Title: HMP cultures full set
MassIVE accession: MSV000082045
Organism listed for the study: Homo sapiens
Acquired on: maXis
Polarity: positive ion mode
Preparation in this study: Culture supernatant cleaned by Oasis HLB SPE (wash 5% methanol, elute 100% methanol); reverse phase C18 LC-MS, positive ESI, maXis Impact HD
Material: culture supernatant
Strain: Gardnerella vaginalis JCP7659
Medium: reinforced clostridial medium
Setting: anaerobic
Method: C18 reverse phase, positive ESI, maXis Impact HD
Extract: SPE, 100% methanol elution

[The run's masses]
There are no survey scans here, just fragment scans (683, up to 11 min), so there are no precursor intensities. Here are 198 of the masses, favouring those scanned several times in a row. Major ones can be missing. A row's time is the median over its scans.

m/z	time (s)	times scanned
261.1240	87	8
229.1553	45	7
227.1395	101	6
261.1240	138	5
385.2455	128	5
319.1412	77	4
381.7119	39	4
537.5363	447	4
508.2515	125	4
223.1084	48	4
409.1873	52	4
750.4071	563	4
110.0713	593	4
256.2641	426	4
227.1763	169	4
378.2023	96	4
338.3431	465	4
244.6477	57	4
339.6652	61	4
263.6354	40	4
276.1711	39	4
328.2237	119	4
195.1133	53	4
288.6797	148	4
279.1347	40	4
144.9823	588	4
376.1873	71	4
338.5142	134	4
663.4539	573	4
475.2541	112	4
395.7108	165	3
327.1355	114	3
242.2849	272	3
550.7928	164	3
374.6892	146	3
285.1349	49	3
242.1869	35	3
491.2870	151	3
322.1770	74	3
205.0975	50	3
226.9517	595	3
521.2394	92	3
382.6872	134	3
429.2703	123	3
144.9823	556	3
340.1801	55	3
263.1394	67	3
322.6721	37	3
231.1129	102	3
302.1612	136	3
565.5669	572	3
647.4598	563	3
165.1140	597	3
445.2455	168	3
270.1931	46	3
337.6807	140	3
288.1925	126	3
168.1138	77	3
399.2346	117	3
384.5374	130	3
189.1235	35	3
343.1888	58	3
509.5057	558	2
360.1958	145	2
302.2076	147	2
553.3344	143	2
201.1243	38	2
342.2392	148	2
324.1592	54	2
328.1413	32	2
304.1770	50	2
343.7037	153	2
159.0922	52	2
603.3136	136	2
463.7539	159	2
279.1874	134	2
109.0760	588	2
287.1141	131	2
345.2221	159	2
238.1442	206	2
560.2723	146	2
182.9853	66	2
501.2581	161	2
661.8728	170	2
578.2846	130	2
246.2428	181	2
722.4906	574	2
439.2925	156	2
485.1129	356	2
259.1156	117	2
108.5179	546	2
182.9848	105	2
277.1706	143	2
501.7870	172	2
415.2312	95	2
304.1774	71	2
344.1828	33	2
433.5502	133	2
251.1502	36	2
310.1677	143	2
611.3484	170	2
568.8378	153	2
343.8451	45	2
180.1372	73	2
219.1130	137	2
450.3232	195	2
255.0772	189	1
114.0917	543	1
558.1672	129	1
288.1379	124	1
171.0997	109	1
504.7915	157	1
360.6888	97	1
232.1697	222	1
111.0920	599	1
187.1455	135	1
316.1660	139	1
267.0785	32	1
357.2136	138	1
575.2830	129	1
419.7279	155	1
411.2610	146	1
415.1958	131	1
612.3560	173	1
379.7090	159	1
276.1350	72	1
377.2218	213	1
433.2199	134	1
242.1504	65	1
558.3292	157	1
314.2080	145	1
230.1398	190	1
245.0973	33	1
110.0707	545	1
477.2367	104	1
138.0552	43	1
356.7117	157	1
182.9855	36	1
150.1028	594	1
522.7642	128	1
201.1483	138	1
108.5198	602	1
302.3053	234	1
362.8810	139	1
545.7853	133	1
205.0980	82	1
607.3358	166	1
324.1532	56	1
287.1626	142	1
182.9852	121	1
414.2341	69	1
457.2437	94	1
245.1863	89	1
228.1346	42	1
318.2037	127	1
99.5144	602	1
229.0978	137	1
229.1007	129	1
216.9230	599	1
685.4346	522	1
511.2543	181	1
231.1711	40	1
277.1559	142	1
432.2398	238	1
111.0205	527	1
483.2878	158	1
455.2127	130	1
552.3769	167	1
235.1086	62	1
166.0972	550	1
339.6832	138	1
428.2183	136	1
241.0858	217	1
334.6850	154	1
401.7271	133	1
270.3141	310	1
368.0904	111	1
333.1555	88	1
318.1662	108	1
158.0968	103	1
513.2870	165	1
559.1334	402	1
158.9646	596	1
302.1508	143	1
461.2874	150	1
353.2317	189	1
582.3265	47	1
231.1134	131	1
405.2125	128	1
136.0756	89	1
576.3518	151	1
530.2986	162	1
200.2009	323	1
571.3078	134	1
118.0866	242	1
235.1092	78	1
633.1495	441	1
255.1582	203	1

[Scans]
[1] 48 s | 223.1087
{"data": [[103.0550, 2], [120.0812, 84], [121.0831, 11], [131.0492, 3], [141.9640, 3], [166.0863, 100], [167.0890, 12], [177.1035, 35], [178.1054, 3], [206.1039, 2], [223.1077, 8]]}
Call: Glycyl-L-phenylalanine, C11H14N2O3, [M+H]+, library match (level 2). SMILES NCC(=O)NC(Cc1ccccc1)C(=O)O.
Peak assignments: 103.0550 = C8H7+; 120.0812 = C8H10N+ phenylalanine immonium; 131.0492 = C9H7O+ (C2H8N2O2 lost); 166.0863 = C9H12NO2+ (C2H3NO lost); 177.1035 = C10H13N2O+ (CH2O2 lost); 223.1077 = precursor

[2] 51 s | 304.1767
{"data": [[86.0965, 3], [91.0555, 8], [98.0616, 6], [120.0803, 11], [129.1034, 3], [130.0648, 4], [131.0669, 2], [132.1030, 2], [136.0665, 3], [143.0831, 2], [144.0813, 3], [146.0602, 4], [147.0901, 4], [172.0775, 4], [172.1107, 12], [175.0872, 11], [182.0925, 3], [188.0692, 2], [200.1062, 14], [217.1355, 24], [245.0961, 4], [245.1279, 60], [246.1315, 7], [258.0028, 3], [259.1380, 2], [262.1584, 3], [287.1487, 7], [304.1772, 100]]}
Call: [M+H]+ of C15H21N5O2; probably N=C(N)NCCCC1NC(=O)C(Cc2ccccc2)NC1=O or a near isomer. Likely class: Carboxylic acids and derivatives.
Peak assignments: 86.0965 = C5H12N+; 120.0803 = C8H10N+; 129.1034 = C6H13N2O+; 130.0648 = C9H8N+; 144.0813 = C10H10N+; 146.0602 = C9H8NO+; 172.1107 = C12H14N+; 175.0872 = C10H11N2O+; 182.0925 = C8H12N3O2+; 200.1062 = C13H14NO+; 245.1279 = C14H17N2O2+ (CH5N3 lost); 287.1487 = C15H19N4O2+ (NH3 lost); 304.1772 = precursor

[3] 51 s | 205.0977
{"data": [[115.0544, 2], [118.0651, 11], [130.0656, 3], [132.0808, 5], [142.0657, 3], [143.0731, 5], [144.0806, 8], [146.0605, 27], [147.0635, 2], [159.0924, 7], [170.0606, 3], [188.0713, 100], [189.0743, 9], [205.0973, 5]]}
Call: Level 2: Tryptophan | C11H12N2O2 | [M+H]+ | NC(Cc1c[nH]c2ccccc12)C(=O)O Alternative with the same formula: O=C(O)CNCc1c[nH]c2ccccc12.
Peak assignments: 115.0544 = C9H7+ (C2H6N2O2 lost); 118.0651 = C8H8N+ (C3H5NO2 lost); 130.0656 = C9H8N+ (C2H5NO2 lost); 132.0808 = C9H10N+ (C2H3NO2 lost); 142.0657 = C10H8N+ (CH5NO2 lost); 144.0806 = C10H10N+ (CH3NO2 lost); 146.0605 = C9H8NO+ (C2H5NO lost); 159.0924 = C10H11N2+ (CH2O2 lost); 170.0606 = C11H8NO+ (H2O + NH3 lost); 188.0713 = C11H10NO2+ (NH3 lost); 205.0973 = precursor

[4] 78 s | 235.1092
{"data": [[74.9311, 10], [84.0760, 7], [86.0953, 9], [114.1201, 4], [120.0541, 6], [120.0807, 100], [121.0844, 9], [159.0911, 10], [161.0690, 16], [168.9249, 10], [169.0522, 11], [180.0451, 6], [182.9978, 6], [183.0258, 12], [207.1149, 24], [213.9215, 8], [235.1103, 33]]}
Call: [M+H]+ of C12H14N2O3; a weak lead is CYCLO(-PHE-SER), O=C1NC(Cc2ccccc2)C(=O)NC1CO or something close to it. A better scan would help confirm this.
Peak assignments: 120.0807 = C8H10N+; 159.0911 = C10H11N2+ (C2H4O3 lost); 169.0522 = C11H7NO+•; 235.1103 = precursor

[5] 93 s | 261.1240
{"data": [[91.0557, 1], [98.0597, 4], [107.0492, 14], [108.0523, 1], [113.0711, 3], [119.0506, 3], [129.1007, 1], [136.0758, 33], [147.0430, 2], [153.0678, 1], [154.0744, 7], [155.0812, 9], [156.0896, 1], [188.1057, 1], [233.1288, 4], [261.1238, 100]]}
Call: C14H16N2O3, [M+H]+: cyclo(tyrosyl-prolyl) or an isomer (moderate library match). O=C1C(Cc2ccc(O)cc2)N=C(O)C2CCCN12.
Peak assignments: 98.0597 = C5H8NO+; 107.0492 = C7H7O+; 113.0711 = C5H9N2O+; 136.0758 = C8H10NO+; 147.0430 = C9H7O2+; 154.0744 = C7H10N2O2+•; 155.0812 = C7H11N2O2+; 188.1057 = C12H14NO+ (C2H3NO2 lost); 233.1288 = C13H17N2O2+ (CO lost); 261.1238 = precursor

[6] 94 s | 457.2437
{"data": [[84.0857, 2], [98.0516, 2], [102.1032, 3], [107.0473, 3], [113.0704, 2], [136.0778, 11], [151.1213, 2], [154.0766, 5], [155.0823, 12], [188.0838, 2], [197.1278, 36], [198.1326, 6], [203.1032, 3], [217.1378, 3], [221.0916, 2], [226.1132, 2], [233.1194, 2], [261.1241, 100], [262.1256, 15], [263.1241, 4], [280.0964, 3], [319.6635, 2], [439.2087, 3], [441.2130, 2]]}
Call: [M+H]+ of C24H32N4O5; a weak lead is Mabetailiamide, CC(C)C1NC(=O)C2CCCN2C(=O)C(Cc2ccc(O)cc2)NC(=O)C2CCCN2C1=O or something close to it. Likely class: Carboxylic acids and derivatives.
Peak assignments: 155.0823 = C7H11N2O2+; 197.1278 = C10H17N2O2+; 261.1241 = C14H17N2O3+

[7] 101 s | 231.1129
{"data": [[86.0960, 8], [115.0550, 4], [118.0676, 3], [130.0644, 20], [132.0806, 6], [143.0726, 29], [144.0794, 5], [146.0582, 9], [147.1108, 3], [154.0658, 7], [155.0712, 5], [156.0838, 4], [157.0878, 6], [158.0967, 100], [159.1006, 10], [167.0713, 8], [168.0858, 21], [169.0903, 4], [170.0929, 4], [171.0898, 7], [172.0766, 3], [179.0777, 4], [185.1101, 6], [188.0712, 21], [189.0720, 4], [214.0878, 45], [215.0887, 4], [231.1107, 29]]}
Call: [M+H]+ of C13H14N2O2. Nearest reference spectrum Tetrahydroharman-3-carboxylic acid, CC1NC(C(=O)O)Cc2c1[nH]c1ccccc21; the fit is partial, so an isomer is as likely.
Peak assignments: 115.0550 = C9H7+; 130.0644 = C9H8N+; 132.0806 = C9H10N+ (C4H5NO2 lost); 143.0726 = C10H9N+•; 154.0658 = C11H8N+ (C2H7NO2 lost); 158.0967 = C11H12N+ (C2H3NO2 lost); 172.0766 = C11H10NO+ (C2H5NO lost); 188.0712 = C11H10NO2+ (C2H5N lost); 214.0878 = C13H12NO2+ (NH3 lost); 231.1107 = precursor

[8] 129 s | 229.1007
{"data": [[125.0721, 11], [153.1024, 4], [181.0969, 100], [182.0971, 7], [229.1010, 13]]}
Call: [M+H]+ of C10H16N2O2S; a weak lead is cyclo(methionylpropyl), CSCCC1NC(=O)C2CCCN2C1=O or something close to it.
Peak assignments: 125.0721 = C6H9N2O+; 153.1024 = C8H13N2O+ (C2H4OS lost); 181.0969 = C9H13N2O2+ (CH4S lost); 229.1010 = precursor

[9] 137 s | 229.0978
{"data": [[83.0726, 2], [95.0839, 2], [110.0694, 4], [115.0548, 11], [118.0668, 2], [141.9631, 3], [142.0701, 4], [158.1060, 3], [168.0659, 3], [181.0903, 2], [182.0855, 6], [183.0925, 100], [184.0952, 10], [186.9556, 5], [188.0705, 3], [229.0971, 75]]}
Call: [M+H]+ of C13H12N2O2; best candidate, uncertain: CC1=NC(C(=O)O)Cc2c1[nH]c1ccccc21. A better scan would help confirm this.
Chance of each structure for C13H12N2O2 [M+H]+: CC1=NC(C(=O)O)Cc2c1[nH]c1ccccc21: 0.56; something else: 0.44
Peak assignments: 115.0548 = C9H7+; 183.0925 = C12H11N2+ (CH2O2 lost); 229.0971 = precursor

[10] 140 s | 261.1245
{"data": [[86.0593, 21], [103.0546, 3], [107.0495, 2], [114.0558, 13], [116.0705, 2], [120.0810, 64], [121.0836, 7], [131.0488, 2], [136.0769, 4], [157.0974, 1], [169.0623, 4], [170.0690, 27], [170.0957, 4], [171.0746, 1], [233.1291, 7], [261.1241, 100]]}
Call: C14H16N2O3, [M+H]+: cyclo(Phe-4-Hyp) or an isomer (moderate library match). C1C(O)CN2C(=O)C(Cc3ccccc3)NC(=O)C12.
Peak assignments: 103.0546 = C8H7+; 114.0558 = C5H8NO2+; 120.0810 = C8H10N+; 131.0488 = C9H7O+; 170.0690 = C7H10N2O3+•; 233.1291 = C13H17N2O2+ (CO lost); 261.1241 = precursor

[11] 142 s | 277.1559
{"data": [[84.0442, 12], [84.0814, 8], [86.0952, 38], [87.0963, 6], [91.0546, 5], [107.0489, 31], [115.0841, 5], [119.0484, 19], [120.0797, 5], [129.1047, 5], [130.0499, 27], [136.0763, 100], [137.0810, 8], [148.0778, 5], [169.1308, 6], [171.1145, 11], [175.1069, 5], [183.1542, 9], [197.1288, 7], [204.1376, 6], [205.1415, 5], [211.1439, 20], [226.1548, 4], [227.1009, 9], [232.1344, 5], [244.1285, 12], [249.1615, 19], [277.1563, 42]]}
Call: [M+H]+ of C15H20N2O3. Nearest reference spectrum Cyclo(Tyr-Leu), CC(C)CC1NC(=O)C(Cc2ccc(O)cc2)NC1=O; the fit is partial, so an isomer is as likely.
Peak assignments: 84.0814 = C5H10N+; 86.0952 = C5H12N+; 91.0546 = C7H7+; 107.0489 = C7H7O+; 119.0484 = C8H7O+; 136.0763 = C8H10NO+; 204.1376 = C13H18NO+ (C2H3NO2 lost); 232.1344 = C14H18NO2+ (CH3NO lost); 249.1615 = C14H21N2O2+ (CO lost); 277.1563 = precursor

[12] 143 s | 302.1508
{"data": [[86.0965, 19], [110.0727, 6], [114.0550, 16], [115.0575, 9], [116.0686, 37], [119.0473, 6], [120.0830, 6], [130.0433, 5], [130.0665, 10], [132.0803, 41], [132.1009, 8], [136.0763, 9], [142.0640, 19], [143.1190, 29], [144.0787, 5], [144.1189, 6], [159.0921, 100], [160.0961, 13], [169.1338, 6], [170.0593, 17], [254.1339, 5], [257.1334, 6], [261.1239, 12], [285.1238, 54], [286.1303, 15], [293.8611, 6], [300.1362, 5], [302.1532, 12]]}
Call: [M+H]+ of C16H19N3O3: trp-pro, NC(Cc1c[nH]c2ccccc12)C(=O)N1CCCC1C(=O)O, or an isomer much like it.
Peak assignments: 86.0965 = C5H12N+; 114.0550 = C5H8NO2+; 132.0803 = C9H10N+; 132.1009 = C6H14NO2+; 136.0763 = C8H10NO+; 142.0640 = C10H8N+; 143.1190 = C7H15N2O+; 159.0921 = C10H11N2+; 170.0593 = C11H8NO+; 261.1239 = C14H17N2O3+ (C2H3N lost); 285.1238 = C16H17N2O3+ (NH3 lost); 286.1303 = C16H18N2O3+•; 302.1532 = precursor

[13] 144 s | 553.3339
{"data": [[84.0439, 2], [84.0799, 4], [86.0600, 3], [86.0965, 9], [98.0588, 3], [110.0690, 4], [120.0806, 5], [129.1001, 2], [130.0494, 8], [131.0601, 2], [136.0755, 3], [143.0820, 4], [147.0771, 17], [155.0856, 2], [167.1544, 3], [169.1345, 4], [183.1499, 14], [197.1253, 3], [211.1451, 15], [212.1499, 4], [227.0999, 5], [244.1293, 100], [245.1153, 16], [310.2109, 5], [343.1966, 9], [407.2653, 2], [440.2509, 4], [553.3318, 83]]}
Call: [M+H]+ of C26H44N6O7; a weak lead is CC(C)CC(N)C(=O)N1CCCC1C(=O)NC(C(=O)N1CCCC1C(=O)NC(CCC(N)=O)C(=O)O)C(C)C or something close to it.
Peak assignments: 84.0799 = C5H10N+; 86.0965 = C5H12N+; 120.0806 = C8H10N+; 130.0494 = C5H8NO3+; 147.0771 = C5H11N2O3+; 183.1499 = C10H19N2O+; 211.1451 = C11H19N2O2+; 244.1293 = C10H18N3O4+; 343.1966 = C15H27N4O5+; 553.3318 = precursor

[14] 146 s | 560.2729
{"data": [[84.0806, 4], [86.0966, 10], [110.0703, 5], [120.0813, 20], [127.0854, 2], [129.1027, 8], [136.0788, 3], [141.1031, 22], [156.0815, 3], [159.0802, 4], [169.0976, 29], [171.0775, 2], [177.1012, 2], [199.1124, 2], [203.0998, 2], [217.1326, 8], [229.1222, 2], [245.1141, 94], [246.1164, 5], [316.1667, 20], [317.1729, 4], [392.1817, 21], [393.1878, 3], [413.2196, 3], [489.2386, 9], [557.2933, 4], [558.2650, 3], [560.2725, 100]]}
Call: [M+H]+ of C27H37N5O8; probably CC(N)C(=O)N1CCCC1C(=O)NC(Cc1ccccc1)C(=O)N1CCCC1C(=O)NC(CCC(=O)O)C(=O)O or a near isomer.
Peak assignments: 84.0806 = C5H10N+; 86.0966 = C5H12N+; 110.0703 = C5H8N3+; 120.0813 = C8H10N+; 129.1027 = C6H13N2O+; 141.1031 = C7H13N2O+; 159.0802 = C11H11O+; 169.0976 = C8H13N2O2+; 217.1326 = C13H17N2O+; 245.1141 = C10H17N2O5+; 316.1667 = C17H22N3O3+; 392.1817 = C19H26N3O6+; 560.2725 = precursor

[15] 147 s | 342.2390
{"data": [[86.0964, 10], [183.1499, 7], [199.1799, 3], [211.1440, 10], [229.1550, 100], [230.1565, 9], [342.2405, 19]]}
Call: C17H31N3O4, seen as [M+H]+. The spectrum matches diprotin A, C(NC(=O)C1CCCN1C(=O)C(N)C(C)CC)(C(=O)O)C(C)CC (MSI level 2). Regioisomers cannot be ruled out by MS2.
Peak assignments: 86.0964 = C5H12N+; 183.1499 = C10H19N2O+; 211.1440 = C11H19N2O2+; 229.1550 = C11H21N2O3+; 342.2405 = precursor

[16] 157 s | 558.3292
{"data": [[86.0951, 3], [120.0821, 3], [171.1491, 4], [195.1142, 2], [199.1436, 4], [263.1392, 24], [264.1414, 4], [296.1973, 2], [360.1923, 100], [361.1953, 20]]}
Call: [M+H]+ of C29H43N5O6; probably CC(C)C(N)C(=O)NC(C(=O)N1CCCC1C(=O)N1CCCC1C(=O)NC(Cc1ccccc1)C(=O)O)C(C)C or a near isomer.
Peak assignments: 263.1392 = C14H19N2O3+; 360.1923 = C19H26N3O4+

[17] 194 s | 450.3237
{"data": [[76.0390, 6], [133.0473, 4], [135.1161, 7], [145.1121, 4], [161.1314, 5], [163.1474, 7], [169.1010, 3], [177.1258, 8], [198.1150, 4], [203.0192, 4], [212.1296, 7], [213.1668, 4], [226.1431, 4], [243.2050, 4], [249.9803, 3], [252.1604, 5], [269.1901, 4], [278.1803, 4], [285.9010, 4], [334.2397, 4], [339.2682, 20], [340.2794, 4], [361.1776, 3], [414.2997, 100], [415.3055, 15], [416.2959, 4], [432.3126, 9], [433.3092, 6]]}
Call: [M+H]+ of C26H43NO5: Glycoursodeoxycholic acid, CC(CCC(=O)NCC(=O)O)C1CCC2C3C(O)CC4CC(O)CCC4(C)C3CCC12C, or an isomer much like it. Likely class: Steroids and steroid derivatives.
Chance of each structure for C26H43NO5 [M+H]+: Glycoursodeoxycholic acid, CC(CCC(=O)NCC(=O)O)C1CCC2C3C(O)CC4CC(O)CCC4(C)C3CCC12C: 0.44; glycodeoxycholic acid, CC(CCC(=O)NCC(=O)O)C1CCC2C3CCC4CC(O)CCC4(C)C3CC(O)C12C: 0.10; Glycohyodeoxycholic acid, CC(CCC(=O)NCC(=O)O)C1CCC2C3CC(O)C4CC(O)CCC4(C)C3CCC12C: 0.09; something else: 0.37
Peak assignments: 76.0390 = C2H6NO2+; 135.1161 = C10H15+; 161.1314 = C12H17+; 163.1474 = C12H19+; 212.1296 = C11H18NO3+; 226.1431 = C12H20NO3+; 252.1604 = C14H22NO3+; 339.2682 = C24H35O+; 414.2997 = C26H40NO3+ (2 H2O lost); 432.3126 = C26H42NO4+ (H2O lost)

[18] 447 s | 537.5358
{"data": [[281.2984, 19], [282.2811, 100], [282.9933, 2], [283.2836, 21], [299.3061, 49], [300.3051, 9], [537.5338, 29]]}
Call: [M+H]+ of C34H68N2O2; a weak lead is N-[2-(hexadecanoylamino)ethyl]hexadecanamide, CCCCCCCCCCCCCCCC(=O)NCCNC(=O)CCCCCCCCCCCCCCC or something close to it. A better scan would help confirm this.
Peak assignments: 282.2811 = C18H36NO+; 299.3061 = C18H39N2O+; 537.5338 = precursor

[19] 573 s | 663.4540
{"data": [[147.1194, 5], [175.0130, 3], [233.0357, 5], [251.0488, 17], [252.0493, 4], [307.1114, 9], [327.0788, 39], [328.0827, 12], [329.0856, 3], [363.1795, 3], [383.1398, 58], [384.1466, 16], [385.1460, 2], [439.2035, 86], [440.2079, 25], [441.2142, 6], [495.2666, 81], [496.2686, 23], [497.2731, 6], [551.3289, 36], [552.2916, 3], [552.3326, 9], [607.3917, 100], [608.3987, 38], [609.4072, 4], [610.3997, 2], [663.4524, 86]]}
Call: Tris(2,4-di-tert-butylphenyl)phosphate, C42H63O4P, [M+H]+, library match (level 2). SMILES CC(C)(C)c1ccc(OP(=O)(Oc2ccc(C(C)(C)C)cc2C(C)(C)C)Oc2ccc(C(C)(C)C)cc2C(C)(C)C)c(C(C)(C)C)c1.
Peak assignments: 383.1398 = C22H24O4P+; 384.1466 = C22H25O4P+•; 439.2035 = C26H32O4P+; 495.2666 = C30H40O4P+; 551.3289 = C34H48O4P+; 607.3917 = C38H56O4P+ (C4H8 lost); 608.3987 = C38H57O4P+•; 663.4524 = precursor

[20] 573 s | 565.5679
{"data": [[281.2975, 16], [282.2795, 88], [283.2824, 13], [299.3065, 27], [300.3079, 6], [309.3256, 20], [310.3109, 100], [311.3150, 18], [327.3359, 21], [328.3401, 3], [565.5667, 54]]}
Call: [M+H]+ of C36H72N2O2; probably N-[2-(hexadecanoylamino)ethyl]octadecanamide, CCCCCCCCCCCCCCCCCC(=O)NCCNC(=O)CCCCCCCCCCCCCCC or a near isomer.
Peak assignments: 282.2795 = C18H36NO+; 299.3065 = C18H39N2O+; 309.3256 = C20H41N2+; 310.3109 = C20H40NO+; 327.3359 = C20H43N2O+; 565.5667 = precursor

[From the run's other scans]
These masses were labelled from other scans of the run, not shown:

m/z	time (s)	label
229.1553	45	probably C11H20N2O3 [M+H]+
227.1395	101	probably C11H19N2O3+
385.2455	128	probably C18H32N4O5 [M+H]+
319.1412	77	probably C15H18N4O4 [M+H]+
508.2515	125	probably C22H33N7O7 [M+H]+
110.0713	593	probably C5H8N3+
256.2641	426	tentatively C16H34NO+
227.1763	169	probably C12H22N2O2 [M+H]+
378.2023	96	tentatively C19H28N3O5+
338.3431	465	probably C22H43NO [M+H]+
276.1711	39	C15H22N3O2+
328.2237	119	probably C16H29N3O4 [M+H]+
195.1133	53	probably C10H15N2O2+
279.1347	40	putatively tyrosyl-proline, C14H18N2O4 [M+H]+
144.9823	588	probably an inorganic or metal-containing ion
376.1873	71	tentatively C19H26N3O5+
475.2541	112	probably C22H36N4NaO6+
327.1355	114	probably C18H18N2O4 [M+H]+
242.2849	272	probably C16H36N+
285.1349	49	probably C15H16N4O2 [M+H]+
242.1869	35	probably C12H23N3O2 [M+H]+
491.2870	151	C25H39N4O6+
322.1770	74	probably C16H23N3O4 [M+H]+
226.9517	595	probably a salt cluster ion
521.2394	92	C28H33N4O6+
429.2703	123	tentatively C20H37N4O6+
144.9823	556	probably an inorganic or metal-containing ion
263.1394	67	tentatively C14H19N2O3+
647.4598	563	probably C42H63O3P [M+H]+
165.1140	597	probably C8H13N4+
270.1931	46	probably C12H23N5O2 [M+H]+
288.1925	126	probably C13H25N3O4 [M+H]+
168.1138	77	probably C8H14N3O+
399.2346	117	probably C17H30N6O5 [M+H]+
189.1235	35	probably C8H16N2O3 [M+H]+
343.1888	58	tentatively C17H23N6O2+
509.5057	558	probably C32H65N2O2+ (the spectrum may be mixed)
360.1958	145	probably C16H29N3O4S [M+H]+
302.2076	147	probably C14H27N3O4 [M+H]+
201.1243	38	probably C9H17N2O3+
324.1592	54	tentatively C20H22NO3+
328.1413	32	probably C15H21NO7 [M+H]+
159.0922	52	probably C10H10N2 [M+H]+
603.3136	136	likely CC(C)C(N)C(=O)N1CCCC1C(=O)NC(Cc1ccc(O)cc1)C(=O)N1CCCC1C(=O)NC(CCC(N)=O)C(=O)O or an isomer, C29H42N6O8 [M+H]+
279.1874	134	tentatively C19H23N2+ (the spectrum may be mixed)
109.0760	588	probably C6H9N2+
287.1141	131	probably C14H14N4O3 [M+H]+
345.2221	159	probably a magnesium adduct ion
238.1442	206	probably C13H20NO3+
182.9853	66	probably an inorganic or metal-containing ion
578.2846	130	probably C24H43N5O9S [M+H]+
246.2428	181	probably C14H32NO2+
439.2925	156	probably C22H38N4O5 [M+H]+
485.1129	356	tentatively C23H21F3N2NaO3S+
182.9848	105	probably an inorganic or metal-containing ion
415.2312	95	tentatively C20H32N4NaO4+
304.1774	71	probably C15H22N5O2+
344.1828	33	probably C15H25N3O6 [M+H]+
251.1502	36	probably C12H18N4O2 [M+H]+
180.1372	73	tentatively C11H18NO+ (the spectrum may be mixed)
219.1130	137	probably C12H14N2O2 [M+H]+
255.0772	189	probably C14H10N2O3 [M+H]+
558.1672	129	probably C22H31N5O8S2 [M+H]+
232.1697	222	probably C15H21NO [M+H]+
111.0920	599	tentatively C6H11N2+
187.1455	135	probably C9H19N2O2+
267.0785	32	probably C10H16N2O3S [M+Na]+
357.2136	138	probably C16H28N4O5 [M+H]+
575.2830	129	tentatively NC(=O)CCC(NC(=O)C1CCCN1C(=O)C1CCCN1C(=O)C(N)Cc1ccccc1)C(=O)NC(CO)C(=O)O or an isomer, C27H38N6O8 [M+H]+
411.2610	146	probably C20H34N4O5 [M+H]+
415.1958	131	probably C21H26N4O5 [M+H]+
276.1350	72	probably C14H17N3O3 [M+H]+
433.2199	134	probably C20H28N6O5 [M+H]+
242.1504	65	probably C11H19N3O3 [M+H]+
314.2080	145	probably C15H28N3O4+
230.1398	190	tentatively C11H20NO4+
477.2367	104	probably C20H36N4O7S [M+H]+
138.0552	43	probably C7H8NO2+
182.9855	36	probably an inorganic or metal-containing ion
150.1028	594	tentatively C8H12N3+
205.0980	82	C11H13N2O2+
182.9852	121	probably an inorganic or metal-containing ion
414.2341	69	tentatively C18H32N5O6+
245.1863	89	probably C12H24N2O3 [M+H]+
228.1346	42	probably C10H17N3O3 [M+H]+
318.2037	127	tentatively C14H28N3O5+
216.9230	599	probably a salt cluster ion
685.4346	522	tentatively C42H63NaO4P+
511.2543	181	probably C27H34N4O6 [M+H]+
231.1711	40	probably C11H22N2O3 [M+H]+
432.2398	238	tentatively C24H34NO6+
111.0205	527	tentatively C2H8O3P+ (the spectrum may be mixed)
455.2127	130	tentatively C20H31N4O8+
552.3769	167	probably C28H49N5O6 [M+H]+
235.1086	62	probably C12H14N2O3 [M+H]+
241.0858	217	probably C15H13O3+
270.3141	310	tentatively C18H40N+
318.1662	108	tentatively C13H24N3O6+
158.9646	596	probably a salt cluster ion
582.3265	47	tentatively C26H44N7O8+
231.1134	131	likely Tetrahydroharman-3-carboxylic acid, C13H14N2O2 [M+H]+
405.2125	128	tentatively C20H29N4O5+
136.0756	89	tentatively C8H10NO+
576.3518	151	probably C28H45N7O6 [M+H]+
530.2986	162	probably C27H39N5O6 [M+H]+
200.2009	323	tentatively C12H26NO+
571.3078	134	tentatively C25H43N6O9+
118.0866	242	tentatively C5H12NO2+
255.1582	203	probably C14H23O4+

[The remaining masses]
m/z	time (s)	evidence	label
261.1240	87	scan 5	tentatively cyclo(tyrosyl-prolyl) or an isomer, C14H16N2O3 [M+H]+
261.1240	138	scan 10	tentatively cyclo(Phe-4-Hyp) or an isomer, C14H16N2O3 [M+H]+
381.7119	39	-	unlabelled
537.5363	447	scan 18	tentatively N-[2-(hexadecanoylamino)ethyl]hexadecanamide or an isomer, C34H68N2O2 [M+H]+, usually a lab contaminant
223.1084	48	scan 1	putatively Glycyl-L-phenylalanine, C11H14N2O3 [M+H]+
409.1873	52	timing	probably [2M+H]+ of the molecule that gives 205.0975 (putatively Tryptophan or an isomer)
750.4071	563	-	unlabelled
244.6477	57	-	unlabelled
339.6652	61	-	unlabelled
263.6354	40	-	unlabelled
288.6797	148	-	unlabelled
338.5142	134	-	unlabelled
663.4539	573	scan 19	putatively Tris(2,4-di-tert-butylphenyl)phosphate, C42H63O4P [M+H]+, usually a lab contaminant
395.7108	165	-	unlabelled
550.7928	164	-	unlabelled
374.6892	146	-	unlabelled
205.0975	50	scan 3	putatively Tryptophan or an isomer, C11H12N2O2 [M+H]+
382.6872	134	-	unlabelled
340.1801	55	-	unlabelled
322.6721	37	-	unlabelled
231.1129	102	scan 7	tentatively Tetrahydroharman-3-carboxylic acid or an isomer, C13H14N2O2 [M+H]+
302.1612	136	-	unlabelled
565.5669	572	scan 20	likely N-[2-(hexadecanoylamino)ethyl]octadecanamide or an isomer, C36H72N2O2 [M+H]+, usually a lab contaminant
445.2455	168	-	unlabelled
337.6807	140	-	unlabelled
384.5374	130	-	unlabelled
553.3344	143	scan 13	tentatively CC(C)CC(N)C(=O)N1CCCC1C(=O)NC(C(=O)N1CCCC1C(=O)NC(CCC(N)=O)C(=O)O)C(C)C or an isomer, C26H44N6O7 [M+H]+
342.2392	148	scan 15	putatively diprotin A or an isomer, C17H31N3O4 [M+H]+
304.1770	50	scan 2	likely N=C(N)NCCCC1NC(=O)C(Cc2ccccc2)NC1=O or an isomer, C15H21N5O2 [M+H]+
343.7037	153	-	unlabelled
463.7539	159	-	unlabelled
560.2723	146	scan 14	likely CC(N)C(=O)N1CCCC1C(=O)NC(Cc1ccccc1)C(=O)N1CCCC1C(=O)NC(CCC(=O)O)C(=O)O or an isomer, C27H37N5O8 [M+H]+
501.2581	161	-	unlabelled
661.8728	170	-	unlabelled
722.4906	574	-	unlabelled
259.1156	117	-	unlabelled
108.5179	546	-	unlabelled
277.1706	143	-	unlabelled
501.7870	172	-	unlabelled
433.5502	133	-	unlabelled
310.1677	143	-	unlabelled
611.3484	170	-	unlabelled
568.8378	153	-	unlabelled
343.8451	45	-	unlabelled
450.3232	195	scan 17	Glycoursodeoxycholic acid or an isomer, C26H43NO5 [M+H]+
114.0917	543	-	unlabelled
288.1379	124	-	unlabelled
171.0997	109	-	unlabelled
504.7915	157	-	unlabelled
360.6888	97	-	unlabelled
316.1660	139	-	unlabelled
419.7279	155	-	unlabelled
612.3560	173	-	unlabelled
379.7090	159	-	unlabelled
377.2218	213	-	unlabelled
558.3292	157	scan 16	likely CC(C)C(N)C(=O)NC(C(=O)N1CCCC1C(=O)N1CCCC1C(=O)NC(Cc1ccccc1)C(=O)O)C(C)C or an isomer, C29H43N5O6 [M+H]+
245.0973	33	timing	probably [M+H]+ of the molecule that gives 267.0785 (C10H16N2O3S)
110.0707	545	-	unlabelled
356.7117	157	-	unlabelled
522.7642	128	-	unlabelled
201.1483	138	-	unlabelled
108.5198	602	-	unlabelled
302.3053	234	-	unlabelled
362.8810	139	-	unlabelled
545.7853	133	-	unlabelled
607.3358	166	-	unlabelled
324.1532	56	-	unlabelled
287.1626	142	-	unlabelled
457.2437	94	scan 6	tentatively Mabetailiamide or an isomer, C24H32N4O5 [M+H]+
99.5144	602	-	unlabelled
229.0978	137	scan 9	tentatively CC1=NC(C(=O)O)Cc2c1[nH]c1ccccc21, C13H12N2O2 [M+H]+
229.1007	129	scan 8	tentatively cyclo(methionylpropyl) or an isomer, C10H16N2O2S [M+H]+
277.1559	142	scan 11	tentatively Cyclo(Tyr-Leu) or an isomer, C15H20N2O3 [M+H]+
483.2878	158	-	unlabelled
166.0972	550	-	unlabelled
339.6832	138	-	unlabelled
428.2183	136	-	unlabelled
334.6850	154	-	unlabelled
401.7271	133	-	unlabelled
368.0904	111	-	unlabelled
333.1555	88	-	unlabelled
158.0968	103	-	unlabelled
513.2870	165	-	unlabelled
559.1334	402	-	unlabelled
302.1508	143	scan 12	trp-pro or an isomer, C16H19N3O3 [M+H]+
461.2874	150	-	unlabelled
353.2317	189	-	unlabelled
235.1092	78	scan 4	tentatively CYCLO(-PHE-SER) or an isomer, C12H14N2O3 [M+H]+
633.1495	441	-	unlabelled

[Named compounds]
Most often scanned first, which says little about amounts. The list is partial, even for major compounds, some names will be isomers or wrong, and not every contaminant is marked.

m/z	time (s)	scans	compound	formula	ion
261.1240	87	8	tentatively cyclo(tyrosyl-prolyl) or an isomer	C14H16N2O3	[M+H]+
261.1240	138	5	tentatively cyclo(Phe-4-Hyp) or an isomer	C14H16N2O3	[M+H]+
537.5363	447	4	tentatively N-[2-(hexadecanoylamino)ethyl]hexadecanamide or an isomer, usually a lab contaminant	C34H68N2O2	[M+H]+
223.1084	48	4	putatively Glycyl-L-phenylalanine	C11H14N2O3	[M+H]+
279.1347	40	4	putatively tyrosyl-proline	C14H18N2O4	[M+H]+
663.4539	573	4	putatively Tris(2,4-di-tert-butylphenyl)phosphate, usually a lab contaminant	C42H63O4P	[M+H]+
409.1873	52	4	putatively Tryptophan or an isomer	C11H12N2O2	probably [2M+H]+
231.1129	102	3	tentatively Tetrahydroharman-3-carboxylic acid or an isomer	C13H14N2O2	[M+H]+
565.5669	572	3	likely N-[2-(hexadecanoylamino)ethyl]octadecanamide or an isomer, usually a lab contaminant	C36H72N2O2	[M+H]+
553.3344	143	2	tentatively CC(C)CC(N)C(=O)N1CCCC1C(=O)NC(C(=O)N1CCCC1C(=O)NC(CCC(N)=O)C(=O)O)C(C)C or an isomer	C26H44N6O7	[M+H]+
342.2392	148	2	putatively diprotin A or an isomer	C17H31N3O4	[M+H]+
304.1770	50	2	likely N=C(N)NCCCC1NC(=O)C(Cc2ccccc2)NC1=O or an isomer	C15H21N5O2	[M+H]+
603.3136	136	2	likely CC(C)C(N)C(=O)N1CCCC1C(=O)NC(Cc1ccc(O)cc1)C(=O)N1CCCC1C(=O)NC(CCC(N)=O)C(=O)O or an isomer	C29H42N6O8	[M+H]+
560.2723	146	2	likely CC(N)C(=O)N1CCCC1C(=O)NC(Cc1ccccc1)C(=O)N1CCCC1C(=O)NC(CCC(=O)O)C(=O)O or an isomer	C27H37N5O8	[M+H]+
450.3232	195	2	Glycoursodeoxycholic acid or an isomer	C26H43NO5	[M+H]+
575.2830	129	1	tentatively NC(=O)CCC(NC(=O)C1CCCN1C(=O)C1CCCN1C(=O)C(N)Cc1ccccc1)C(=O)NC(CO)C(=O)O or an isomer	C27H38N6O8	[M+H]+
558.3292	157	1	likely CC(C)C(N)C(=O)NC(C(=O)N1CCCC1C(=O)N1CCCC1C(=O)NC(Cc1ccccc1)C(=O)O)C(C)C or an isomer	C29H43N5O6	[M+H]+
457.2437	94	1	tentatively Mabetailiamide or an isomer	C24H32N4O5	[M+H]+
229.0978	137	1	tentatively CC1=NC(C(=O)O)Cc2c1[nH]c1ccccc21	C13H12N2O2	[M+H]+
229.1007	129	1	tentatively cyclo(methionylpropyl) or an isomer	C10H16N2O2S	[M+H]+
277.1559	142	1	tentatively Cyclo(Tyr-Leu) or an isomer	C15H20N2O3	[M+H]+
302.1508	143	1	trp-pro or an isomer	C16H19N3O3	[M+H]+
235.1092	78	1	tentatively CYCLO(-PHE-SER) or an isomer	C12H14N2O3	[M+H]+